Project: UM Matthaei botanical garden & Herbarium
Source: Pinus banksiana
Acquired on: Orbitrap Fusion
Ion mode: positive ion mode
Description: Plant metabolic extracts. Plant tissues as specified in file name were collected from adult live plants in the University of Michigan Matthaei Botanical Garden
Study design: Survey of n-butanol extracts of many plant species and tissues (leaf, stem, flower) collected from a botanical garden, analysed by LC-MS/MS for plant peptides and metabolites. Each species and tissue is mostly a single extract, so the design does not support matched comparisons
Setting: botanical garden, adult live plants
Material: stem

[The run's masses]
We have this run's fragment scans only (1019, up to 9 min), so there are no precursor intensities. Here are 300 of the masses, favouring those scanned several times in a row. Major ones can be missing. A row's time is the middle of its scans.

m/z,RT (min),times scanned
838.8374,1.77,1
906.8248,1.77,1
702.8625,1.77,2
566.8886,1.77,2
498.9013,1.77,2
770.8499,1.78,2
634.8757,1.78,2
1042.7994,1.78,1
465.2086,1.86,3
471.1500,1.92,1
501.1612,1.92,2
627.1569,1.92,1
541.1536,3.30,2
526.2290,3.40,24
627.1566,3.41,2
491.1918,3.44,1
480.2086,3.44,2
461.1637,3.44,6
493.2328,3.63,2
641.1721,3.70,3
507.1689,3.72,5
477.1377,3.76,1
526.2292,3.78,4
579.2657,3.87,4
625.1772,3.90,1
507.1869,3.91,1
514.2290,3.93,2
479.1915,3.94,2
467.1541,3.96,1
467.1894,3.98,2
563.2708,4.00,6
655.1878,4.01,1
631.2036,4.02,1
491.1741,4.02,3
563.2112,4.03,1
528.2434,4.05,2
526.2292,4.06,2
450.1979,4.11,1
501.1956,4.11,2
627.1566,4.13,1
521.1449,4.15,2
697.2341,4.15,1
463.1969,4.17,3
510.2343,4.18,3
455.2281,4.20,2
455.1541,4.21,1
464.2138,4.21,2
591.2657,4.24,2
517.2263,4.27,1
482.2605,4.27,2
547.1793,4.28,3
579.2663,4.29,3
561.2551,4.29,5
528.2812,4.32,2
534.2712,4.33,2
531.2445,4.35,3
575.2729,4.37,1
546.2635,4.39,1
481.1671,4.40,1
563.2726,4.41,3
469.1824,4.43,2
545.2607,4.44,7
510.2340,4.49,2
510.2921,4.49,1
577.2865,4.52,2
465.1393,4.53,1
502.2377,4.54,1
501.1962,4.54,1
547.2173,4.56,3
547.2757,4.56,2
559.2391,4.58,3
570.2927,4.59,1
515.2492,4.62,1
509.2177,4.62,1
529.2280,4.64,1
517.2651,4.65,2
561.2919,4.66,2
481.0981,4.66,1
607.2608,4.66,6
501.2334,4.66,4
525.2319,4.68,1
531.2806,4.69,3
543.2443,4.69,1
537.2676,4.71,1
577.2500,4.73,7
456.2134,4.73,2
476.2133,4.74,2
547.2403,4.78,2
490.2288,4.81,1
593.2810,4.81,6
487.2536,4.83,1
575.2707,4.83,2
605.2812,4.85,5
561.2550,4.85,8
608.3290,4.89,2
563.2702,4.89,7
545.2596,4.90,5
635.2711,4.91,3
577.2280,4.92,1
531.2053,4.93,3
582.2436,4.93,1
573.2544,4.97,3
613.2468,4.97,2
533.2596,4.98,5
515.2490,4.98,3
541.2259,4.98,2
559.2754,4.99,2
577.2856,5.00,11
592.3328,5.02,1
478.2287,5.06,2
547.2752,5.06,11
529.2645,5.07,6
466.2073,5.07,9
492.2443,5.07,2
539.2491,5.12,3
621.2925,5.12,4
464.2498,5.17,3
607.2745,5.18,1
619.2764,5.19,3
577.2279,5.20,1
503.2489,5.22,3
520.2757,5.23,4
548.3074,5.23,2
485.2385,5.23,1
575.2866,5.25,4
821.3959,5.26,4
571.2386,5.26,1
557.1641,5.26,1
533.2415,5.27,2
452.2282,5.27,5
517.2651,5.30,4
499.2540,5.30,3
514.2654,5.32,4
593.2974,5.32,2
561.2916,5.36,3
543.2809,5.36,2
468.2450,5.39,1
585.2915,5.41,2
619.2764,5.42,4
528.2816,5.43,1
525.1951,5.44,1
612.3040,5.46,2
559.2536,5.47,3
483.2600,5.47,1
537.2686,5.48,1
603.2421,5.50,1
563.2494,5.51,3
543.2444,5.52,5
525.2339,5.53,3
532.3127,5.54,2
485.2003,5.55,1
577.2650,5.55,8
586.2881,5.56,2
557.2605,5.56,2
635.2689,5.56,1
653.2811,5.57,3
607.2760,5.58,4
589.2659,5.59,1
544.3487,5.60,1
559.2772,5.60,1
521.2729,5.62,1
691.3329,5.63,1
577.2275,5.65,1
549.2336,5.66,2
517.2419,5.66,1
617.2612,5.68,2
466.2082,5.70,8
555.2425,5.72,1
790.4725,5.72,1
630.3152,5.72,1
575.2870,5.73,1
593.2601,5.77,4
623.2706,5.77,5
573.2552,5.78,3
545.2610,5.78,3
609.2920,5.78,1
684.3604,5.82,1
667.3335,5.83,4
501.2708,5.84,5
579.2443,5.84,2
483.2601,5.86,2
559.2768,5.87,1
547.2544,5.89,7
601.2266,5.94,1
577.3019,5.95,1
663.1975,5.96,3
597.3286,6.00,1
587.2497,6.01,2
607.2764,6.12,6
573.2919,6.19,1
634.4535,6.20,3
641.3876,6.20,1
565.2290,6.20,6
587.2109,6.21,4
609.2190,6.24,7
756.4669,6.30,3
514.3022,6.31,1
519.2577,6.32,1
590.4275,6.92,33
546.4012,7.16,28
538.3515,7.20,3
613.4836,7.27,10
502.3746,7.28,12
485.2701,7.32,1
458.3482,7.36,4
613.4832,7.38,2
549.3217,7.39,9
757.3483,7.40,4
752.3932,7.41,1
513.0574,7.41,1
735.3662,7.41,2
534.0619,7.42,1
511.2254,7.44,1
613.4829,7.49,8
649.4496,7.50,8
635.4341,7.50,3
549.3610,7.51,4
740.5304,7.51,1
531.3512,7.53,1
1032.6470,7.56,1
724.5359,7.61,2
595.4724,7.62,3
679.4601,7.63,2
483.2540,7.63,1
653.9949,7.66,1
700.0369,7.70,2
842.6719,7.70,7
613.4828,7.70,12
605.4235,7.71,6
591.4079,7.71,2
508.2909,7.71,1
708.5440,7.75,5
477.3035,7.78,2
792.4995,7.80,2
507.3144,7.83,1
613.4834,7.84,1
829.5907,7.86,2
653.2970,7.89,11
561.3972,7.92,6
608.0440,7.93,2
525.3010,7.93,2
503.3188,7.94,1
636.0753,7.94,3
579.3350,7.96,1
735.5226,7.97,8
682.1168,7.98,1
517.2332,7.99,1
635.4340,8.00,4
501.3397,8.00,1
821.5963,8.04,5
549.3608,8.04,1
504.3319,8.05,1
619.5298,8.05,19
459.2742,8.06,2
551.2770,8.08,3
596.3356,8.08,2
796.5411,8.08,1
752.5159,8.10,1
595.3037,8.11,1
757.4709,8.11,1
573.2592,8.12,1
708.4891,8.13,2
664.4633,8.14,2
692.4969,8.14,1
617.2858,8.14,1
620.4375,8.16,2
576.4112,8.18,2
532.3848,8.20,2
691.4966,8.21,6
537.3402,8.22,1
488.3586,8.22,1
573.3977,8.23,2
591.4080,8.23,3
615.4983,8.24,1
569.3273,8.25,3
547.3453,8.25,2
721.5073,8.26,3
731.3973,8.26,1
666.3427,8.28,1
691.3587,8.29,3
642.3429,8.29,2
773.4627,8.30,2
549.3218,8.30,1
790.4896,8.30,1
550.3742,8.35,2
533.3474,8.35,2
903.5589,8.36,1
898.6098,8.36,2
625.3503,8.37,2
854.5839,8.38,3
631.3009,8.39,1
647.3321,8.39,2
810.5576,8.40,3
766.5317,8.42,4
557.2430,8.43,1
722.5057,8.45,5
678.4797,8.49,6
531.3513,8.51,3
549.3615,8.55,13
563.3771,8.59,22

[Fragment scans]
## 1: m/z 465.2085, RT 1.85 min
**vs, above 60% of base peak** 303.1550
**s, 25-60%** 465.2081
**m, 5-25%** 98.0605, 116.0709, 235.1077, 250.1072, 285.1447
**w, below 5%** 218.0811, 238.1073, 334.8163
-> Tentatively COC1=C(NC(CCC(N)=O)COC2OC(CO)C(O)C(O)C2O)CC(O)(CO)CC1=O or a related isomer (C19H32N2O11, [M+H]+). Confidence 0.51.
Peaks: m/z 465.2081 C19H33N2O11+ precursor; m/z 303.1550 C13H23N2O6+; m/z 285.1447 C13H21N2O5+; m/z 250.1072 C13H16NO4+; m/z 235.1077 C12H15N2O3+; m/z 116.0709 C5H10NO2+; m/z 98.0605 C5H8NO+
Ranked candidates for C19H32N2O11 [M+H]+: 0.38 COC1=C(NC(CCC(N)=O)COC2OC(CO)C(O)C(O)C2O)CC(O)(CO)CC1=O; 0.18 COC1=C(NC(CCC(N)=O)COC2C(CO)OC(O)C(O)C2O)CC(O)(CO)CC1=O; 0.03 COC1=C(NC(CO)CCC(N)=O)CC(CO)(OC2C(CO)OC(O)C(O)C2O)CC1=O; 0.41 none of these

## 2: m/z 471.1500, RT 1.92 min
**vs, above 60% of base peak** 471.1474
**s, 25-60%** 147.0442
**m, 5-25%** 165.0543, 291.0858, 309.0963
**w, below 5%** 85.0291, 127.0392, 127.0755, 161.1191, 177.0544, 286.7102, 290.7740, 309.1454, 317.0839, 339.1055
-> Likely O=C(C=Cc1ccc(O)cc1)OCC1OC(O)C(OC2OC(CO)C(O)C(O)C2O)C(O)C1O or a close isomer (C21H28O13, [M+H-H2O]+). Confidence 0.82. Class: Cinnamic acids and derivatives.
Peaks: m/z 471.1474 C21H27O12+ precursor; m/z 309.0963 C15H17O7+; m/z 291.0858 C15H15O6+; m/z 177.0544 C10H9O3+; m/z 165.0543 C9H9O3+; m/z 147.0442 C9H7O2+; m/z 127.0392 C6H7O3+; m/z 85.0291 C4H5O2+

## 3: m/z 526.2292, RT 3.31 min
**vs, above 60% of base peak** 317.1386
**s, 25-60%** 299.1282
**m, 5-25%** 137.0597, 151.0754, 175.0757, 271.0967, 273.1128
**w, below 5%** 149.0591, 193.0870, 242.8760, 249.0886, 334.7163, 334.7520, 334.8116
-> Tentatively 4,7'-Epoxy-3'-methoxy-4',5,9,9'-lignanetetrol 9'-glucoside, COc1cc(C2Oc3c(O)cc(CCCO)cc3C2COC2OC(CO)C(O)C(O)C2O)ccc1O or a related isomer (C25H32O11, [M+NH4]+). Confidence 0.52. Class: 2-arylbenzofuran flavonoids.
Peaks: m/z 317.1386 C18H21O5+; m/z 299.1282 C18H19O4+; m/z 273.1128 C16H17O4+; m/z 271.0967 C16H15O4+; m/z 175.0757 C11H11O2+; m/z 151.0754 C9H11O2+; m/z 137.0597 C8H9O2+
Ranked candidates for C25H32O11 [M+NH4]+: 0.28 4,7'-Epoxy-3'-methoxy-4',5,9,9'-lignanetetrol 9'-glucoside, COc1cc(C2Oc3c(O)cc(CCCO)cc3C2COC2OC(CO)C(O)C(O)C2O)ccc1O; 0.04 Massonianoside D, COc1cc(C2Oc3c(O)cc(CCCO)cc3C2CO)ccc1OC1OC(CO)C(O)C(O)C1O; 0.68 none of these

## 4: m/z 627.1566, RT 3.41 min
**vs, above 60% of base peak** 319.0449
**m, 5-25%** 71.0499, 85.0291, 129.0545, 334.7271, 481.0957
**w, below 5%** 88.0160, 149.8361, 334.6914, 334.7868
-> Tentatively CC1OC(Oc2c(-c3cc(O)c(O)c(O)c3)oc3cc(OC4OC(CO)C(O)C(O)C4O)cc(O)c3c2=O)C(O)C(O)C1O or a related isomer (C27H30O17, [M+H]+). Confidence 0.51. Class: Flavonoids.
Peaks: m/z 481.0957 C21H21O13+; m/z 319.0449 C15H11O8+; m/z 129.0545 C6H9O3+; m/z 85.0291 C4H5O2+; m/z 71.0499 C4H7O+

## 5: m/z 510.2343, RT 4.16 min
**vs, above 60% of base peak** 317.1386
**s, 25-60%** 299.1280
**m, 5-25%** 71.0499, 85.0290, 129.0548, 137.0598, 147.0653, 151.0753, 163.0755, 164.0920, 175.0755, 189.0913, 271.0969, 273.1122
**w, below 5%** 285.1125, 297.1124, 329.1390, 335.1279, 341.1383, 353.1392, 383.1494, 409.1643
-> C25H32O10, [M+NH4]+: Massonianoside B or an isomer (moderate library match). C1(Oc2ccc(C3Oc4c(O)cc(CCCO)cc4C3CO)cc2OC)OC(C)C(O)C(O)C1O. (Phenylpropanoids and polyketides / 2-arylbenzofuran flavonoids).
Peaks: m/z 317.1386 C18H21O5+; m/z 299.1280 C18H19O4+; m/z 285.1125 C17H17O4+; m/z 273.1122 C16H17O4+; m/z 271.0969 C16H15O4+; m/z 189.0913 C12H13O2+; m/z 175.0755 C11H11O2+; m/z 164.0920 C6H14NO4+; m/z 163.0755 C10H11O2+; m/z 151.0753 C9H11O2+; m/z 147.0653 C6H11O4+; m/z 137.0598 C8H9O2+; m/z 129.0548 C6H9O3+; m/z 85.0290 C4H5O2+; m/z 71.0499 C4H7O+

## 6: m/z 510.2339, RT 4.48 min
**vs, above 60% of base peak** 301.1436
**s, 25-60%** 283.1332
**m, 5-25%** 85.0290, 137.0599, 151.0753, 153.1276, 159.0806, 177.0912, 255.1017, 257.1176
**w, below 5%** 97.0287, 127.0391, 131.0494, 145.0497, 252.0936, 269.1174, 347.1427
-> Tentatively COc1cc(C2Oc3c(OC)cc(CCCO)cc3C2COC2OC(CO)C(O)C2O)ccc1O or a related isomer (C25H32O10, [M+NH4]+). Confidence 0.52. Class: 2-arylbenzofuran flavonoids.
Peaks: m/z 301.1436 C18H21O4+; m/z 283.1332 C18H19O3+; m/z 257.1176 C16H17O3+; m/z 255.1017 C16H15O3+; m/z 177.0912 C11H13O2+; m/z 159.0806 C11H11O+; m/z 153.1276 C10H17O+; m/z 151.0753 C9H11O2+; m/z 145.0497 C6H9O4+; m/z 137.0599 C8H9O2+; m/z 85.0290 C4H5O2+

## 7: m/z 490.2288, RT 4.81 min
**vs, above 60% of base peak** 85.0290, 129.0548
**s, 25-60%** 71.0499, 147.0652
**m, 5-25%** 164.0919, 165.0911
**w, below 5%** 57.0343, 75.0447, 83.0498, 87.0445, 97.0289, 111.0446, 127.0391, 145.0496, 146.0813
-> Tentatively Eugenol rutinoside, C=CCc1ccc(OC2OC(COC3OC(C)C(O)C(O)C3O)C(O)C(O)C2O)c(OC)c1 or a related isomer (C22H32O11, [M+NH4]+). Confidence 0.52.
Peaks: m/z 165.0911 C10H13O2+; m/z 164.0919 C6H14NO4+; m/z 147.0652 C6H11O4+; m/z 129.0548 C6H9O3+; m/z 127.0391 C6H7O3+; m/z 85.0290 C4H5O2+; m/z 75.0447 C3H7O2+; m/z 71.0499 C4H7O+; m/z 57.0343 C3H5O+
Ranked candidates for C22H32O11 [M+NH4]+: 0.35 Eugenol rutinoside, C=CCc1ccc(OC2OC(COC3OC(C)C(O)C(O)C3O)C(O)C(O)C2O)c(OC)c1; 0.65 none of these

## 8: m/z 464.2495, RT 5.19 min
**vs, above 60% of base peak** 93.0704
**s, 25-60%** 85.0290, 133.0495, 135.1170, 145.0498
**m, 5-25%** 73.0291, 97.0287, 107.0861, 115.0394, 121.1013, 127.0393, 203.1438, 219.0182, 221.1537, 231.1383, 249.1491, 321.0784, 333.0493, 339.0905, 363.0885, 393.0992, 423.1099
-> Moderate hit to [(1S,5R)-6,6-Dimethylbicyclo[3.1.1]hept-2-en-2-yl]methyl 6-O-alpha-L-arabinopyranosyl-beta-D-glucopyranoside, CC1(C)C2CC=C(COC3OC(COC4OCC(O)C(O)C4O)C(O)C(O)C3O)C1C2; C21H34O10 as [M+NH4]+. The formula is firmer than the structure. (Lipids and lipid-like molecules > Prenol lipids).
Peaks: m/z 249.1491 C15H21O3+; m/z 231.1383 C15H19O2+; m/z 145.0498 C6H9O4+; m/z 135.1170 C10H15+; m/z 133.0495 C5H9O4+; m/z 127.0393 C6H7O3+; m/z 115.0394 C5H7O3+; m/z 107.0861 C8H11+; m/z 97.0287 C5H5O2+; m/z 93.0704 C7H9+; m/z 85.0290 C4H5O2+; m/z 73.0291 C3H5O2+

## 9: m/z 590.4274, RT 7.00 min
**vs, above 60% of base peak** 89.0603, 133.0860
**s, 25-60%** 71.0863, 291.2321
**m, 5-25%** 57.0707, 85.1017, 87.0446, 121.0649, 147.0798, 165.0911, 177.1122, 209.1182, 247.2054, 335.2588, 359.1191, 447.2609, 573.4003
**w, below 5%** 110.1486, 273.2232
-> Tentatively CCCCCCCCCc1ccc(OCCOCCOCCOCCOCCOCCOCCOCCO)cc1 or a related isomer (C31H56O9, [M+NH4]+). Confidence 0.53. Class: Phenol ethers.
Peaks: m/z 573.4003 C31H57O9+ loss of NH3; m/z 447.2609 C22H39O9+; m/z 291.2321 C19H31O2+; m/z 247.2054 C17H27O+; m/z 209.1182 C12H17O3+; m/z 165.0911 C10H13O2+; m/z 147.0798 C10H11O+; m/z 121.0649 C8H9O+; m/z 87.0446 C4H7O2+; m/z 85.1017 C6H13+; m/z 71.0863 C5H11+; m/z 57.0707 C4H9+
Ranked candidates for C31H56O9 [M+NH4]+: 0.42 CCCCCCCCCc1ccc(OCCOCCOCCOCCOCCOCCOCCOCCO)cc1; 0.07 CCCCCCC(C)(C)c1ccc(OCCOCCOCCOCCOCCOCCOCCOCCO)cc1; 0.03 CCC(C)CCC(CC)c1ccc(OCCOCCOCCOCCOCCOCCOCCOCCO)cc1; 0.48 none of these

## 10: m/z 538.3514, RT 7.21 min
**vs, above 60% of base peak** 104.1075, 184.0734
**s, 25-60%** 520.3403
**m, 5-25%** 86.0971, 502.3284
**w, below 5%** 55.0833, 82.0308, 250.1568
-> Likely the lipid LPC 18:1;O (C26H52NO8P, [M+H]+). Confidence 0.89.
Peaks: m/z 520.3403 C26H51NO7P+ loss of H2O; m/z 502.3284 C26H49NO6P+ loss of 2 H2O; m/z 184.0734 C5H15NO4P+; m/z 104.1075 C5H14NO+; m/z 86.0971 C5H12N+

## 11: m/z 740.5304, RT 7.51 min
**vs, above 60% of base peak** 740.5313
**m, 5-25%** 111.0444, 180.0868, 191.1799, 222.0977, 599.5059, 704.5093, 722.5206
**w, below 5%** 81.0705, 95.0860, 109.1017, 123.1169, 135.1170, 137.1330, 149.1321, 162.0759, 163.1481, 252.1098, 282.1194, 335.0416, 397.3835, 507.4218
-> Tentatively CC(C(O)C(O)C(O)C(O)C(O)COC1C(N)C(O)C(O)C1(O)CO)C1CCC2(C)C1CCC1(C)C2CCC2C3(C)CCCC(C)(C)C3CCC21C (C41H73NO10, [M+H]+). Confidence 0.63. Class: Prenol lipids.
Peaks: m/z 740.5313 C41H74NO10+ precursor; m/z 722.5206 C41H72NO9+ loss of H2O; m/z 704.5093 C41H70NO8+ loss of 2 H2O; m/z 599.5059 C39H67O4+; m/z 397.3835 C29H49+; m/z 282.1194 C10H20NO8+; m/z 222.0977 C8H16NO6+; m/z 191.1799 C14H23+; m/z 180.0868 C6H14NO5+; m/z 163.1481 C12H19+; m/z 162.0759 C6H12NO4+; m/z 149.1321 C11H17+; m/z 137.1330 C10H17+; m/z 135.1170 C10H15+; m/z 123.1169 C9H15+; m/z 111.0444 C6H7O2+; m/z 109.1017 C8H13+; m/z 95.0860 C7H11+; m/z 81.0705 C6H9+
Ranked candidates for C41H73NO10 [M+H]+: 0.63 CC(C(O)C(O)C(O)C(O)C(O)COC1C(N)C(O)C(O)C1(O)CO)C1CCC2(C)C1CCC1(C)C2CCC2C3(C)CCCC(C)(C)C3CCC21C; 0.37 none of these

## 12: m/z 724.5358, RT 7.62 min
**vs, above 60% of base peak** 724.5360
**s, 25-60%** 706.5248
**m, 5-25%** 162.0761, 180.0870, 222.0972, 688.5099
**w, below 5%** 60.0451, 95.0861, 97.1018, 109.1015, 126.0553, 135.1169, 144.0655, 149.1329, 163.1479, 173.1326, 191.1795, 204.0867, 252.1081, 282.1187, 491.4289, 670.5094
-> Tentatively Bacteriohopanepentol ether, CC(CC(O)C(O)C(O)C(O)COC1C(N)C(O)C(O)C1(O)CO)C1CCC2(C)C1CCC1(C)C2CCC2C3(C)CCCC(C)(C)C3CCC21C or a related isomer (C41H73NO9, [M+H]+). Confidence 0.52. Class: Prenol lipids.
Peaks: m/z 724.5360 C41H74NO9+ precursor; m/z 706.5248 C41H72NO8+ loss of H2O; m/z 491.4289 C28H59O6+; m/z 282.1187 C10H20NO8+; m/z 252.1081 C9H18NO7+; m/z 222.0972 C8H16NO6+; m/z 204.0867 C8H14NO5+; m/z 191.1795 C14H23+; m/z 180.0870 C6H14NO5+; m/z 173.1326 C13H17+; m/z 163.1479 C12H19+; m/z 162.0761 C6H12NO4+; m/z 149.1329 C11H17+; m/z 144.0655 C6H10NO3+; m/z 135.1169 C10H15+; m/z 126.0553 C6H8NO2+; m/z 109.1015 C8H13+; m/z 97.1018 C7H13+; m/z 95.0861 C7H11+; m/z 60.0451 C2H6NO+
Ranked candidates for C41H73NO9 [M+H]+: 0.43 Bacteriohopanepentol ether, CC(CC(O)C(O)C(O)C(O)COC1C(N)C(O)C(O)C1(O)CO)C1CCC2(C)C1CCC1(C)C2CCC2C3(C)CCCC(C)(C)C3CCC21C; 0.57 none of these

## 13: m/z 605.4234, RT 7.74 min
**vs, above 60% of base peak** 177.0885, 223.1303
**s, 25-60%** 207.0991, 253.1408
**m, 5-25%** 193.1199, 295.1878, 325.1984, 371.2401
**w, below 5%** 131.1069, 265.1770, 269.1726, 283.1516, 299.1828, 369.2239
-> Likely Polidocanol, CCCCCCCCCCCCOCCOCCOCCOCCOCCOCCOCCOCCOCCO or a close isomer (C30H62O10, [M+Na]+). Another ion of the same compound would help confirm this. Confidence 0.74.
Peaks: m/z 371.2401 C18H36NaO6+; m/z 299.1828 C14H28NaO5+; m/z 269.1726 C13H26NaO4+

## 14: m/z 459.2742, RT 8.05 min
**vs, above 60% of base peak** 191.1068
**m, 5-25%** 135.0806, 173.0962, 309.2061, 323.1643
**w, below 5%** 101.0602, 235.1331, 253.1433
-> [M+H]+ of C27H38O6, probably CCCCOCCOCC(O)COc1ccc(C(C)(C)c2ccc(OCC3CO3)cc2)cc1. Confidence 0.71. Class: Benzene and substituted derivatives.
Peaks: m/z 309.2061 C18H29O4+; m/z 191.1068 C12H15O2+; m/z 173.0962 C12H13O+; m/z 135.0806 C9H11O+
Ranked candidates for C27H38O6 [M+H]+: 0.71 CCCCOCCOCC(O)COc1ccc(C(C)(C)c2ccc(OCC3CO3)cc2)cc1; 0.29 none of these

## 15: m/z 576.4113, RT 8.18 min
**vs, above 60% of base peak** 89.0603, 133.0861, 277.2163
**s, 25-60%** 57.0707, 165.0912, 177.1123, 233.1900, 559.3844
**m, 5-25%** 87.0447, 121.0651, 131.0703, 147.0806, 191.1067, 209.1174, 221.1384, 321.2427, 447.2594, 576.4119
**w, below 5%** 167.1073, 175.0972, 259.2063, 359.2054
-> Tentatively Anapoe-X-114, CC(C)(C)CC(C)(C)c1ccc(OCCOCCOCCOCCOCCOCCOCCOCCO)cc1 (C30H54O9, [M+NH4]+). Confidence 0.54.
Peaks: m/z 576.4119 C30H58NO9+ precursor; m/z 559.3844 C30H55O9+ loss of NH3; m/z 447.2594 C22H39O9+; m/z 277.2163 C18H29O2+; m/z 233.1900 C16H25O+; m/z 221.1384 C10H21O5+; m/z 209.1174 C12H17O3+; m/z 191.1067 C12H15O2+; m/z 177.1123 C8H17O4+; m/z 175.0972 C8H15O4+; m/z 165.0912 C10H13O2+; m/z 147.0806 C10H11O+; m/z 133.0861 C6H13O3+; m/z 131.0703 C6H11O3+; m/z 121.0651 C8H9O+; m/z 89.0603 C4H9O2+; m/z 87.0447 C4H7O2+; m/z 57.0707 C4H9+
Ranked candidates for C30H54O9 [M+NH4]+: 0.54 Anapoe-X-114, CC(C)(C)CC(C)(C)c1ccc(OCCOCCOCCOCCOCCOCCOCCOCCO)cc1; 0.11 CCCCCCCCc1ccc(OCCOCCOCCOCCOCCOCCOCCOCCO)cc1; 0.35 none of these

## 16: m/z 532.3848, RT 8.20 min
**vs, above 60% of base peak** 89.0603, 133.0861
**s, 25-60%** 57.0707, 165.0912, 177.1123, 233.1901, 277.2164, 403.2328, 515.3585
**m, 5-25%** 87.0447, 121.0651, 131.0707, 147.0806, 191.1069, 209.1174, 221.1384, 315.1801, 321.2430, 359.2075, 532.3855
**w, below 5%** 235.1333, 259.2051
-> [M+NH4]+ of C28H50O8, probably CC(C)(C)CC(C)(C)c1ccc(OCCOCCOCCOCCOCCOCCOCCO)cc1. Confidence 0.79. Class: Benzene and substituted derivatives.
Peaks: m/z 532.3855 C28H54NO8+ precursor; m/z 515.3585 C28H51O8+ loss of NH3; m/z 403.2328 C20H35O8+; m/z 359.2075 C18H31O7+; m/z 315.1801 C16H27O6+; m/z 277.2164 C18H29O2+; m/z 233.1901 C16H25O+; m/z 209.1174 C12H17O3+; m/z 191.1069 C12H15O2+; m/z 165.0912 C10H13O2+; m/z 147.0806 C10H11O+; m/z 131.0707 C6H11O3+; m/z 121.0651 C8H9O+; m/z 87.0447 C4H7O2+; m/z 57.0707 C4H9+
Ranked candidates for C28H50O8 [M+NH4]+: 0.79 CC(C)(C)CC(C)(C)c1ccc(OCCOCCOCCOCCOCCOCCOCCO)cc1; 0.21 none of these

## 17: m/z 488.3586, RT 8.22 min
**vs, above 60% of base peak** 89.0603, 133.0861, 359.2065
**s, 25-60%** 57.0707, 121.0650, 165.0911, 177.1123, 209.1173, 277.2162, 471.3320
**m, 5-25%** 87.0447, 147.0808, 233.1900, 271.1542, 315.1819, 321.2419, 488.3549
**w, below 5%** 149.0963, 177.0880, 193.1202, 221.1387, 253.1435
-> [M+NH4]+ of C26H46O7, probably CC(C)(C)CC(C)(C)c1ccc(OCCOCCOCCOCCOCCOCCO)cc1. Confidence 0.78. Class: Benzene and substituted derivatives.
Peaks: m/z 488.3549 C26H50NO7+ precursor; m/z 471.3320 C26H47O7+ loss of NH3; m/z 359.2065 C18H31O7+; m/z 315.1819 C16H27O6+; m/z 271.1542 C14H23O5+; m/z 253.1435 C14H21O4+; m/z 233.1900 C16H25O+; m/z 209.1173 C12H17O3+; m/z 165.0911 C10H13O2+; m/z 147.0808 C10H11O+; m/z 121.0650 C8H9O+; m/z 87.0447 C4H7O2+; m/z 57.0707 C4H9+
Ranked candidates for C26H46O7 [M+NH4]+: 0.78 CC(C)(C)CC(C)(C)c1ccc(OCCOCCOCCOCCOCCOCCO)cc1; 0.22 none of these

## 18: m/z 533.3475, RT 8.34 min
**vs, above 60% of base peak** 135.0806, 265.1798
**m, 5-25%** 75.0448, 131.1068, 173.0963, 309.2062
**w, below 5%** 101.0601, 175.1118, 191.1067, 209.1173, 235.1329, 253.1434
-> [M+H]+ of C31H48O7, probably CCCCOCCOCC(O)COc1ccc(C(C)(C)c2ccc(OCC(O)COCCCC)cc2)cc1. Confidence 0.74. Class: Benzene and substituted derivatives.
Peaks: m/z 309.2062 C18H29O4+; m/z 265.1798 C16H25O3+; m/z 253.1434 C14H21O4+; m/z 175.1118 C12H15O+; m/z 173.0963 C12H13O+; m/z 135.0806 C9H11O+; m/z 131.1068 C7H15O2+; m/z 75.0448 C3H7O2+
Ranked candidates for C31H48O7 [M+H]+: 0.74 CCCCOCCOCC(O)COc1ccc(C(C)(C)c2ccc(OCC(O)COCCCC)cc2)cc1; 0.26 none of these

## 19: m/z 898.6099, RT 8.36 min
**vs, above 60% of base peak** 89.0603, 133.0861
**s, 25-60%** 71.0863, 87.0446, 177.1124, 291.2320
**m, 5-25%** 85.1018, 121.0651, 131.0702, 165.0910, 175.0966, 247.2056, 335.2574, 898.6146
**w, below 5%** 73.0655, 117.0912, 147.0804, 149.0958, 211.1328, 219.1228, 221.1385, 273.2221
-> Tentatively CCCCCCCCCc1ccc(OCCOCCOCCOCCOCCOCCOCCOCCOCCOCCOCCOCCOCCOCCOCCO)cc1 or a related isomer (C45H84O16, [M+NH4]+). Confidence 0.52.
Peaks: m/z 898.6146 C45H88NO16+ precursor; m/z 335.2574 C21H35O3+; m/z 291.2320 C19H31O2+; m/z 273.2221 C19H29O+; m/z 247.2056 C17H27O+; m/z 177.1124 C8H17O4+; m/z 175.0966 C8H15O4+; m/z 165.0910 C10H13O2+; m/z 149.0958 C10H13O+; m/z 147.0804 C10H11O+; m/z 133.0861 C6H13O3+; m/z 131.0702 C6H11O3+; m/z 121.0651 C8H9O+; m/z 117.0912 C6H13O2+; m/z 89.0603 C4H9O2+; m/z 87.0446 C4H7O2+; m/z 85.1018 C6H13+; m/z 71.0863 C5H11+
Ranked candidates for C45H84O16 [M+NH4]+: 0.39 CCCCCCCCCc1ccc(OCCOCCOCCOCCOCCOCCOCCOCCOCCOCCOCCOCCOCCOCCOCCO)cc1; 0.04 CCC(C)CCC(CC)c1ccc(OCCOCCOCCOCCOCCOCCOCCOCCOCCOCCOCCOCCOCCOCCOCCO)cc1; 0.57 none of these

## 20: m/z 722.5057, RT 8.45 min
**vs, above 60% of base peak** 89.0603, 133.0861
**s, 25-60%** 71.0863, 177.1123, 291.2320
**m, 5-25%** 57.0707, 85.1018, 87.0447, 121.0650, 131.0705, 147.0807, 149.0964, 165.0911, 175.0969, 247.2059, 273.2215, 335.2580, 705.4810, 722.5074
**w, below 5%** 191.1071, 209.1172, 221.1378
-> Tentatively CCCCCCCCCc1ccc(OCCOCCOCCOCCOCCOCCOCCOCCOCCOCCOCCO)cc1 or a related isomer (C37H68O12, [M+NH4]+). Confidence 0.53. Class: Phenol ethers.
Peaks: m/z 722.5074 C37H72NO12+ precursor; m/z 705.4810 C37H69O12+ loss of NH3; m/z 335.2580 C21H35O3+; m/z 291.2320 C19H31O2+; m/z 273.2215 C19H29O+; m/z 247.2059 C17H27O+; m/z 221.1378 C10H21O5+; m/z 209.1172 C12H17O3+; m/z 191.1071 C12H15O2+; m/z 177.1123 C8H17O4+; m/z 175.0969 C8H15O4+; m/z 165.0911 C10H13O2+; m/z 149.0964 C10H13O+; m/z 147.0807 C10H11O+; m/z 133.0861 C6H13O3+; m/z 131.0705 C6H11O3+; m/z 121.0650 C8H9O+; m/z 89.0603 C4H9O2+; m/z 87.0447 C4H7O2+; m/z 85.1018 C6H13+; m/z 71.0863 C5H11+; m/z 57.0707 C4H9+
Ranked candidates for C37H68O12 [M+NH4]+: 0.37 CCCCCCCCCc1ccc(OCCOCCOCCOCCOCCOCCOCCOCCOCCOCCOCCO)cc1; 0.11 CCCCCCC(C)(C)c1ccc(OCCOCCOCCOCCOCCOCCOCCOCCOCCOCCOCCO)cc1; 0.06 CCC(C)CCC(CC)c1ccc(OCCOCCOCCOCCOCCOCCOCCOCCOCCOCCOCCO)cc1; 0.46 none of these

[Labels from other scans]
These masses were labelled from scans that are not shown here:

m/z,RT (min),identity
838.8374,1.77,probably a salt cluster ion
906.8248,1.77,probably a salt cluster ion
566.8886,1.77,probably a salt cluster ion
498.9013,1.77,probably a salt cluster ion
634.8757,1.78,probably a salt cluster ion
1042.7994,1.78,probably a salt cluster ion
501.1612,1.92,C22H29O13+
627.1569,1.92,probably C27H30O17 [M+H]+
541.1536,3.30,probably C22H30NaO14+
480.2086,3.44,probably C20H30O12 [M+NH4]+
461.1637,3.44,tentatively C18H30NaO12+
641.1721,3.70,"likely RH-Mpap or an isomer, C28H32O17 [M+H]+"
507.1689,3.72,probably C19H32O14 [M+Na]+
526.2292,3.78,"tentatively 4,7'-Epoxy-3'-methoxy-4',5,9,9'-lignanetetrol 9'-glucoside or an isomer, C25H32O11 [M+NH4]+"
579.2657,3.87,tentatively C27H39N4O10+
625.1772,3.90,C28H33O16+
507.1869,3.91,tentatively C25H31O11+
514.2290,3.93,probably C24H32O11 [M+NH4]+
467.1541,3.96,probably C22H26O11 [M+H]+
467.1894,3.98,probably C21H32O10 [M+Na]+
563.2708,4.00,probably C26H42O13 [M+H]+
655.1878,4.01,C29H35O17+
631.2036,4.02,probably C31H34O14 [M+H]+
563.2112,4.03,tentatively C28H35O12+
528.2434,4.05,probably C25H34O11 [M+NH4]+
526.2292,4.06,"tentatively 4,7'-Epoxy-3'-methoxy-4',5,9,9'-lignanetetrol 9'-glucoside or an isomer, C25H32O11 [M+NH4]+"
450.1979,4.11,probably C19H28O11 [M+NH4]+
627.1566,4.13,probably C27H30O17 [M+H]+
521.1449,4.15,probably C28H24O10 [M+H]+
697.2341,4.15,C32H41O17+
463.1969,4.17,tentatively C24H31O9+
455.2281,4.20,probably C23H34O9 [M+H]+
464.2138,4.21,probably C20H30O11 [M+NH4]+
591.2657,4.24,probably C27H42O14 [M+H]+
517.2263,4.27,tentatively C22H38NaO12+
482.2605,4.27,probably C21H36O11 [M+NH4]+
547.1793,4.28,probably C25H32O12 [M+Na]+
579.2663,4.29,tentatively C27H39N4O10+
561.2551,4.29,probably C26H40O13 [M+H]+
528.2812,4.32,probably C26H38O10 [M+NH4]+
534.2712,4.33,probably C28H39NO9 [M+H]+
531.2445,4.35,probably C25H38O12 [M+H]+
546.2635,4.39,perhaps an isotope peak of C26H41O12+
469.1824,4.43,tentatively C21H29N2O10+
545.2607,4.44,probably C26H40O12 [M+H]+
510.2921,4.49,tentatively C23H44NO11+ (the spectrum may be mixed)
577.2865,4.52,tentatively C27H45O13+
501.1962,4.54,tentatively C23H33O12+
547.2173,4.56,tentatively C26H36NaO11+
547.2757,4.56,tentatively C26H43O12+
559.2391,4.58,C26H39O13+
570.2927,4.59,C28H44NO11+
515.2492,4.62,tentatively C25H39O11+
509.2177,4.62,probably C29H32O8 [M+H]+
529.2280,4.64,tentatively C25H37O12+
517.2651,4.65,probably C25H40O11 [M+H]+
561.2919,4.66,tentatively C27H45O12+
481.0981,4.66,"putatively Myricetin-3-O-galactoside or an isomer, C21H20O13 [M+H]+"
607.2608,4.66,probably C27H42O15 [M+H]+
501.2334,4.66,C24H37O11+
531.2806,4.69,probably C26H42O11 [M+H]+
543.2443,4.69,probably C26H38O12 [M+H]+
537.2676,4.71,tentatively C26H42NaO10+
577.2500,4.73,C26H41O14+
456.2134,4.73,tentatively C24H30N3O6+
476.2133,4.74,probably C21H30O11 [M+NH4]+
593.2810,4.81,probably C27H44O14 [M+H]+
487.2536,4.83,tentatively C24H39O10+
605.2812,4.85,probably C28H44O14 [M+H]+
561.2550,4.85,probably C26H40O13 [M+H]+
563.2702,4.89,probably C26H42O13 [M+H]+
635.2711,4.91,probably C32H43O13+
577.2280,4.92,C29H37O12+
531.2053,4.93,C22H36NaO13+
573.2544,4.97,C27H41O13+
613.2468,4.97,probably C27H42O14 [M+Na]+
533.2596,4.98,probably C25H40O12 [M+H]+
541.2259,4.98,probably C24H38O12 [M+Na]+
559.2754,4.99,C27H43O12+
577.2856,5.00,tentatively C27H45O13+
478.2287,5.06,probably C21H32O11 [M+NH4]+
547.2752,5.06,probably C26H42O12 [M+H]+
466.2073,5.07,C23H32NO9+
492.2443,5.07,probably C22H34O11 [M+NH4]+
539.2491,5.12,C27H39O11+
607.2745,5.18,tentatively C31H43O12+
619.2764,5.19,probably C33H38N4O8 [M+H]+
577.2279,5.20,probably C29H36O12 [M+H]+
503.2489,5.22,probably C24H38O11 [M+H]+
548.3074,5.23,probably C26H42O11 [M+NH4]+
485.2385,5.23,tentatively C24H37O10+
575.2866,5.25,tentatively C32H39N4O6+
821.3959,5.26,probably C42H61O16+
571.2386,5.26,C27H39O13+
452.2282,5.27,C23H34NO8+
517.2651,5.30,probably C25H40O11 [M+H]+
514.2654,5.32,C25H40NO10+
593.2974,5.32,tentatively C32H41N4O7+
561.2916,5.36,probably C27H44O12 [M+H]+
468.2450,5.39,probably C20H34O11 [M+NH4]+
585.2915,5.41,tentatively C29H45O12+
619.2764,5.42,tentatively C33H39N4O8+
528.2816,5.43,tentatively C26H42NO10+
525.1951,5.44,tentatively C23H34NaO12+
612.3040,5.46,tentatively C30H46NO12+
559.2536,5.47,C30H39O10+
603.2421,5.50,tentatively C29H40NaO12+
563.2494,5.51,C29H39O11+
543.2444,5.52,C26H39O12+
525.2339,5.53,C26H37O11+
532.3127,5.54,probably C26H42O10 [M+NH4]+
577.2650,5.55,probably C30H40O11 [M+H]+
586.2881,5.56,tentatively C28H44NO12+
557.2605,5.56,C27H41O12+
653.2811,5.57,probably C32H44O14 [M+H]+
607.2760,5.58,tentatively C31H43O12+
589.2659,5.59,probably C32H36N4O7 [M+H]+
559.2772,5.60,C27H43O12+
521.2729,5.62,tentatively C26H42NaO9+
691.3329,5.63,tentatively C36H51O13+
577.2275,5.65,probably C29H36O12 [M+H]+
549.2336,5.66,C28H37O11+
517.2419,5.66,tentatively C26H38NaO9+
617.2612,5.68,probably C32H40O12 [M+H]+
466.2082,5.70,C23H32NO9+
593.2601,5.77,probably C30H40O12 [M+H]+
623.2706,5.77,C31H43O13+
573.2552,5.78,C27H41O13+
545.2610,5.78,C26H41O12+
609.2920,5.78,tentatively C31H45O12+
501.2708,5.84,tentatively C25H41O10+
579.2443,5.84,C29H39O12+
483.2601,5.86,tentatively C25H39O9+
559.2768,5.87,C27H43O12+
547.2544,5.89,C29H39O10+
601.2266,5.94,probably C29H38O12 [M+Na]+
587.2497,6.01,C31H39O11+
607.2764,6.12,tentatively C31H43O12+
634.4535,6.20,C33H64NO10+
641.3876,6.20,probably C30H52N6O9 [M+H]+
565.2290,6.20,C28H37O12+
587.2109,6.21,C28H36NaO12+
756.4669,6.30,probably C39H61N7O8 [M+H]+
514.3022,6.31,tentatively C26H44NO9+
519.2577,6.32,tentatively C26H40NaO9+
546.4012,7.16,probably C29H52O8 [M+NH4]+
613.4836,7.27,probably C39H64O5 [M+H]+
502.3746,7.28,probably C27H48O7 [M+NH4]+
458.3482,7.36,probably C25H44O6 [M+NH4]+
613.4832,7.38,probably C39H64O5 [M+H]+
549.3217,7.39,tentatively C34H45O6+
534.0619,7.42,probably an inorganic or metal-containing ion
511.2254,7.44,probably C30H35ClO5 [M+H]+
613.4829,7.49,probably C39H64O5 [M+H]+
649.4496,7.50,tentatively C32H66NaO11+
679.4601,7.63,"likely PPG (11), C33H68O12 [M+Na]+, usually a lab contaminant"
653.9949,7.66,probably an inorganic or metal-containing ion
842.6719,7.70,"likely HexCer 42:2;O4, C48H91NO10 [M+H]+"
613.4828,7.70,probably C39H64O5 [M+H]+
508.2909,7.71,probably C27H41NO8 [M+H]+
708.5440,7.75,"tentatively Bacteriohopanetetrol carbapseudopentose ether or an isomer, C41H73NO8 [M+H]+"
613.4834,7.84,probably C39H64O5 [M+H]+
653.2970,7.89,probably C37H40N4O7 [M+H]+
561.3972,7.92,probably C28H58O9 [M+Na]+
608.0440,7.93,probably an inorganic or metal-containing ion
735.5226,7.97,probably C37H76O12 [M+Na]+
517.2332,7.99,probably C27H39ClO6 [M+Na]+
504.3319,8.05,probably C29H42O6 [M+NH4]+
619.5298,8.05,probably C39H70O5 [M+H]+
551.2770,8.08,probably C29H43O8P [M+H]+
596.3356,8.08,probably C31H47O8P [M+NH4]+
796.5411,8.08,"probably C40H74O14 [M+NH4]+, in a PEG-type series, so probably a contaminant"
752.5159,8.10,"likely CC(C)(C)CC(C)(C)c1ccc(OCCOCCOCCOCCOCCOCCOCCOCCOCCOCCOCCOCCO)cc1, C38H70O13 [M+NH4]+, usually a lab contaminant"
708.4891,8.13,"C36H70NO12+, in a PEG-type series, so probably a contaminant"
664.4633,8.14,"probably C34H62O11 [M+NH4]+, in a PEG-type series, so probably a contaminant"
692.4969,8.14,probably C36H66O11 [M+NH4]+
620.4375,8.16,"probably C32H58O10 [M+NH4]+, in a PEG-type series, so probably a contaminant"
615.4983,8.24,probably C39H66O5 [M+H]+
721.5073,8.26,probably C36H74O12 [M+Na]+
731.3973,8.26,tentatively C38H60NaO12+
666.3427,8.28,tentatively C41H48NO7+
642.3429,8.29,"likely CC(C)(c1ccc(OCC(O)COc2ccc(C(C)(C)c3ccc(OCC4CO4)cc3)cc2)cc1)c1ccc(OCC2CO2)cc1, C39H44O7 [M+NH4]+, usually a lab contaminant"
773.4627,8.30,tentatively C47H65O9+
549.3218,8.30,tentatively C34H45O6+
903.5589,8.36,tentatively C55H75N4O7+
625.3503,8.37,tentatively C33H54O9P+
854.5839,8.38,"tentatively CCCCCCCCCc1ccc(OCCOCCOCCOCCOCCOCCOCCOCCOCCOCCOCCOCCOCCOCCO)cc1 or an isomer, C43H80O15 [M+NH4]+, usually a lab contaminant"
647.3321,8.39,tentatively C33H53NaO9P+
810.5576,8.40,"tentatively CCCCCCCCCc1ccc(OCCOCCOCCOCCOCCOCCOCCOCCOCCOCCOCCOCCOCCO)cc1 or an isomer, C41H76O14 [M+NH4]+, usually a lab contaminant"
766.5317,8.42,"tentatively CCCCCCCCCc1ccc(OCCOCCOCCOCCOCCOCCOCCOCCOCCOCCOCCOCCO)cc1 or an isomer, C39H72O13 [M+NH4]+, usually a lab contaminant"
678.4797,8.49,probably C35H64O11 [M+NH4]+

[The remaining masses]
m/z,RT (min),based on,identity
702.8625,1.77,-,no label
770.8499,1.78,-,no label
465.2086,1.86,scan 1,"tentatively COC1=C(NC(CCC(N)=O)COC2OC(CO)C(O)C(O)C2O)CC(O)(CO)CC1=O or an isomer, C19H32N2O11 [M+H]+"
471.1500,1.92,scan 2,"likely O=C(C=Cc1ccc(O)cc1)OCC1OC(O)C(OC2OC(CO)C(O)C(O)C2O)C(O)C1O or an isomer, C21H28O13 [M+H-H2O]+"
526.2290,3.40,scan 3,"tentatively 4,7'-Epoxy-3'-methoxy-4',5,9,9'-lignanetetrol 9'-glucoside or an isomer, C25H32O11 [M+NH4]+"
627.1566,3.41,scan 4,"tentatively CC1OC(Oc2c(-c3cc(O)c(O)c(O)c3)oc3cc(OC4OC(CO)C(O)C(O)C4O)cc(O)c3c2=O)C(O)C(O)C1O or an isomer, C27H30O17 [M+H]+"
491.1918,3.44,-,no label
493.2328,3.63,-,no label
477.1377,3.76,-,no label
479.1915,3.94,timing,probably [M+H-H2O]+ of the molecule that gives 514.2290 (C24H32O11)
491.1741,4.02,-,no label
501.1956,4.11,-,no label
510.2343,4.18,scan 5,"tentatively Massonianoside B or an isomer, C25H32O10 [M+NH4]+"
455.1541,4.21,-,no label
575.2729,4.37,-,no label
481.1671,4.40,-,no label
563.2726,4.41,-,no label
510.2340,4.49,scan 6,"tentatively COc1cc(C2Oc3c(OC)cc(CCCO)cc3C2COC2OC(CO)C(O)C2O)ccc1O or an isomer, C25H32O10 [M+NH4]+"
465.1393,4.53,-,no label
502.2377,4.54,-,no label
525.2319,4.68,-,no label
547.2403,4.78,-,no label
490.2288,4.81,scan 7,"tentatively Eugenol rutinoside or an isomer, C22H32O11 [M+NH4]+"
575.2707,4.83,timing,probably [M+H-H2O]+ of the molecule that gives 593.2810 (C27H44O14)
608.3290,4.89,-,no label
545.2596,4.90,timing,probably [M+H-H2O]+ of the molecule that gives 563.2702 (C26H42O13)
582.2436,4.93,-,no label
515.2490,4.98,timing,probably [M+H-H2O]+ of the molecule that gives 533.2596 (C25H40O12)
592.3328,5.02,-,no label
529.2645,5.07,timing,probably [M+H-H2O]+ of the molecule that gives 547.2752 (C26H42O12)
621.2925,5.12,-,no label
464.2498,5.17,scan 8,"tentatively [(1S,5R)-6,6-Dimethylbicyclo[3.1.1]hept-2-en-2-yl]methyl 6-O-alpha-L-arabinopyranosyl-beta-D-glucopyranoside or an isomer, C21H34O10 [M+NH4]+"
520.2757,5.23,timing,probably [M+NH4]+ of the molecule that gives 503.2489 (C24H38O11)
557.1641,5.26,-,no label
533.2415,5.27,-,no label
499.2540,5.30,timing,probably [M+H-H2O]+ of the molecule that gives 517.2651 (C25H40O11)
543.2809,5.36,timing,probably [M+H-H2O]+ of the molecule that gives 561.2916 (C27H44O12)
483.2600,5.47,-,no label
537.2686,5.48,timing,probably [M+Na]+ of the molecule that gives 532.3127 (C26H42O10)
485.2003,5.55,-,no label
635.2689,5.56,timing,probably [M+H-H2O]+ of the molecule that gives 653.2811 (C32H44O14)
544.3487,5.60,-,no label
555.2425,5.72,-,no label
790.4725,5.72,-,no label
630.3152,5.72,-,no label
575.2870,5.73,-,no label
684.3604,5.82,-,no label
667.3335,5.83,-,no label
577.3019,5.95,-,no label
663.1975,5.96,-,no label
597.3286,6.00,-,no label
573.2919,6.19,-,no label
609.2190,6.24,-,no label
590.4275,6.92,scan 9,"tentatively CCCCCCCCCc1ccc(OCCOCCOCCOCCOCCOCCOCCOCCO)cc1 or an isomer, C31H56O9 [M+NH4]+, usually a lab contaminant"
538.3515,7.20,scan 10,"likely LPC 18:1;O, C26H52NO8P [M+H]+"
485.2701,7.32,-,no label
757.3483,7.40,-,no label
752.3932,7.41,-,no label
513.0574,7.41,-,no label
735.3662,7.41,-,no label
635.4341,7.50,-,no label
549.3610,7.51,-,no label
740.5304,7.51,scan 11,"tentatively CC(C(O)C(O)C(O)C(O)C(O)COC1C(N)C(O)C(O)C1(O)CO)C1CCC2(C)C1CCC1(C)C2CCC2C3(C)CCCC(C)(C)C3CCC21C, C41H73NO10 [M+H]+"
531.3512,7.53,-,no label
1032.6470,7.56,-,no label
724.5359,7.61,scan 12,"tentatively Bacteriohopanepentol ether or an isomer, C41H73NO9 [M+H]+"
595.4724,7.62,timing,probably [M+H-H2O]+ of the molecule that gives 613.4828 (C39H64O5)
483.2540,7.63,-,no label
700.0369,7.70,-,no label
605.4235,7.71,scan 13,"likely Polidocanol or an isomer, C30H62O10 [M+Na]+, usually a lab contaminant"
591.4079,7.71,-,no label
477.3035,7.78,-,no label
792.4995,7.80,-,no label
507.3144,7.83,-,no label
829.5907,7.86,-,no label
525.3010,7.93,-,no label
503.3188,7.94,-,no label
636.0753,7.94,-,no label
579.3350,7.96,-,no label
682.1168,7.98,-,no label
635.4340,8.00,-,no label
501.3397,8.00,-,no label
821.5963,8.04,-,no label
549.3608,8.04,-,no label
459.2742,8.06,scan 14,"likely CCCCOCCOCC(O)COc1ccc(C(C)(C)c2ccc(OCC3CO3)cc2)cc1, C27H38O6 [M+H]+, usually a lab contaminant"
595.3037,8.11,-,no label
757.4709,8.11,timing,"probably [M+Na]+ of the molecule that gives 752.5159 (C38H70O13), usually a lab contaminant"
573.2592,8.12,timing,probably [M+Na]+ of the molecule that gives 551.2770 (C29H43O8P)
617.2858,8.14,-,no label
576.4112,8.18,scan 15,"tentatively Anapoe-X-114, C30H54O9 [M+NH4]+, usually a lab contaminant"
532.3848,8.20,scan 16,"likely CC(C)(C)CC(C)(C)c1ccc(OCCOCCOCCOCCOCCOCCOCCO)cc1, C28H50O8 [M+NH4]+, usually a lab contaminant"
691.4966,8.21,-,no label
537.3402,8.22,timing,"probably [M+Na]+ of the molecule that gives 532.3848 (C28H50O8), usually a lab contaminant"
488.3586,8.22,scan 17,"likely CC(C)(C)CC(C)(C)c1ccc(OCCOCCOCCOCCOCCOCCO)cc1, C26H46O7 [M+NH4]+, usually a lab contaminant"
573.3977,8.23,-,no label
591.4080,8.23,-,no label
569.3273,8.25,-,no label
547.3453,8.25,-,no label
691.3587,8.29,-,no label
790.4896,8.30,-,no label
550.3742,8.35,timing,"probably [M+NH4]+ of the molecule that gives 533.3474 (C31H48O7), usually a lab contaminant"
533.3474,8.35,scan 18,"likely CCCCOCCOCC(O)COc1ccc(C(C)(C)c2ccc(OCC(O)COCCCC)cc2)cc1, C31H48O7 [M+H]+, usually a lab contaminant"
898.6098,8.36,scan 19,"tentatively CCCCCCCCCc1ccc(OCCOCCOCCOCCOCCOCCOCCOCCOCCOCCOCCOCCOCCOCCOCCO)cc1 or an isomer, C45H84O16 [M+NH4]+, usually a lab contaminant"
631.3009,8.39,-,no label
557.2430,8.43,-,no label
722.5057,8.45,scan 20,"tentatively CCCCCCCCCc1ccc(OCCOCCOCCOCCOCCOCCOCCOCCOCCOCCOCCO)cc1 or an isomer, C37H68O12 [M+NH4]+, usually a lab contaminant"
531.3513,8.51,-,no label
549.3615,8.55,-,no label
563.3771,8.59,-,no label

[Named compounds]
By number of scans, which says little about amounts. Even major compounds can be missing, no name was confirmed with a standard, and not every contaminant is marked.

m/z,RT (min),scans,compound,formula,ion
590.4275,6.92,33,"tentatively CCCCCCCCCc1ccc(OCCOCCOCCOCCOCCOCCOCCOCCO)cc1 or an isomer, usually a lab contaminant",C31H56O9,[M+NH4]+
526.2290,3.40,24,"tentatively 4,7'-Epoxy-3'-methoxy-4',5,9,9'-lignanetetrol 9'-glucoside or an isomer",C25H32O11,[M+NH4]+
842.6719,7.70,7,likely HexCer 42:2;O4,C48H91NO10,[M+H]+
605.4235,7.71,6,"likely Polidocanol or an isomer, usually a lab contaminant",C30H62O10,[M+Na]+
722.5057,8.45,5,"tentatively CCCCCCCCCc1ccc(OCCOCCOCCOCCOCCOCCOCCOCCOCCOCCOCCO)cc1 or an isomer, usually a lab contaminant",C37H68O12,[M+NH4]+
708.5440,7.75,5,tentatively Bacteriohopanetetrol carbapseudopentose ether or an isomer,C41H73NO8,[M+H]+
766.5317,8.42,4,"tentatively CCCCCCCCCc1ccc(OCCOCCOCCOCCOCCOCCOCCOCCOCCOCCOCCOCCO)cc1 or an isomer, usually a lab contaminant",C39H72O13,[M+NH4]+
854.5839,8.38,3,"tentatively CCCCCCCCCc1ccc(OCCOCCOCCOCCOCCOCCOCCOCCOCCOCCOCCOCCOCCOCCO)cc1 or an isomer, usually a lab contaminant",C43H80O15,[M+NH4]+
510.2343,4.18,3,tentatively Massonianoside B or an isomer,C25H32O10,[M+NH4]+
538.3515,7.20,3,likely LPC 18:1;O,C26H52NO8P,[M+H]+
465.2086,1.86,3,tentatively COC1=C(NC(CCC(N)=O)COC2OC(CO)C(O)C(O)C2O)CC(O)(CO)CC1=O or an isomer,C19H32N2O11,[M+H]+
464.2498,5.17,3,"tentatively [(1S,5R)-6,6-Dimethylbicyclo[3.1.1]hept-2-en-2-yl]methyl 6-O-alpha-L-arabinopyranosyl-beta-D-glucopyranoside or an isomer",C21H34O10,[M+NH4]+
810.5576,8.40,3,"tentatively CCCCCCCCCc1ccc(OCCOCCOCCOCCOCCOCCOCCOCCOCCOCCOCCOCCOCCO)cc1 or an isomer, usually a lab contaminant",C41H76O14,[M+NH4]+
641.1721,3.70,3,likely RH-Mpap or an isomer,C28H32O17,[M+H]+
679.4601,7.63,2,"likely PPG (11), usually a lab contaminant",C33H68O12,[M+Na]+
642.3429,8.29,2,"likely CC(C)(c1ccc(OCC(O)COc2ccc(C(C)(C)c3ccc(OCC4CO4)cc3)cc2)cc1)c1ccc(OCC2CO2)cc1, usually a lab contaminant",C39H44O7,[M+NH4]+
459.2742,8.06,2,"likely CCCCOCCOCC(O)COc1ccc(C(C)(C)c2ccc(OCC3CO3)cc2)cc1, usually a lab contaminant",C27H38O6,[M+H]+
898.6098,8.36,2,"tentatively CCCCCCCCCc1ccc(OCCOCCOCCOCCOCCOCCOCCOCCOCCOCCOCCOCCOCCOCCOCCO)cc1 or an isomer, usually a lab contaminant",C45H84O16,[M+NH4]+
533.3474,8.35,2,"likely CCCCOCCOCC(O)COc1ccc(C(C)(C)c2ccc(OCC(O)COCCCC)cc2)cc1, usually a lab contaminant",C31H48O7,[M+H]+
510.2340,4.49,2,tentatively COc1cc(C2Oc3c(OC)cc(CCCO)cc3C2COC2OC(CO)C(O)C2O)ccc1O or an isomer,C25H32O10,[M+NH4]+
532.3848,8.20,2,"likely CC(C)(C)CC(C)(C)c1ccc(OCCOCCOCCOCCOCCOCCOCCO)cc1, usually a lab contaminant",C28H50O8,[M+NH4]+
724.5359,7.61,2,tentatively Bacteriohopanepentol ether or an isomer,C41H73NO9,[M+H]+
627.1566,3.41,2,tentatively CC1OC(Oc2c(-c3cc(O)c(O)c(O)c3)oc3cc(OC4OC(CO)C(O)C(O)C4O)cc(O)c3c2=O)C(O)C(O)C1O or an isomer,C27H30O17,[M+H]+
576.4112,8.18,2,"tentatively Anapoe-X-114, usually a lab contaminant",C30H54O9,[M+NH4]+
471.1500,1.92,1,likely O=C(C=Cc1ccc(O)cc1)OCC1OC(O)C(OC2OC(CO)C(O)C(O)C2O)C(O)C1O or an isomer,C21H28O13,[M+H-H2O]+
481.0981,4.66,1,putatively Myricetin-3-O-galactoside or an isomer,C21H20O13,[M+H]+
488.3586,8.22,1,"likely CC(C)(C)CC(C)(C)c1ccc(OCCOCCOCCOCCOCCOCCO)cc1, usually a lab contaminant",C26H46O7,[M+NH4]+
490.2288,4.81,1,tentatively Eugenol rutinoside or an isomer,C22H32O11,[M+NH4]+
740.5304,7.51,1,tentatively CC(C(O)C(O)C(O)C(O)C(O)COC1C(N)C(O)C(O)C1(O)CO)C1CCC2(C)C1CCC1(C)C2CCC2C3(C)CCCC(C)(C)C3CCC21C,C41H73NO10,[M+H]+
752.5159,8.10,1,"likely CC(C)(C)CC(C)(C)c1ccc(OCCOCCOCCOCCOCCOCCOCCOCCOCCOCCOCCOCCO)cc1, usually a lab contaminant",C38H70O13,[M+NH4]+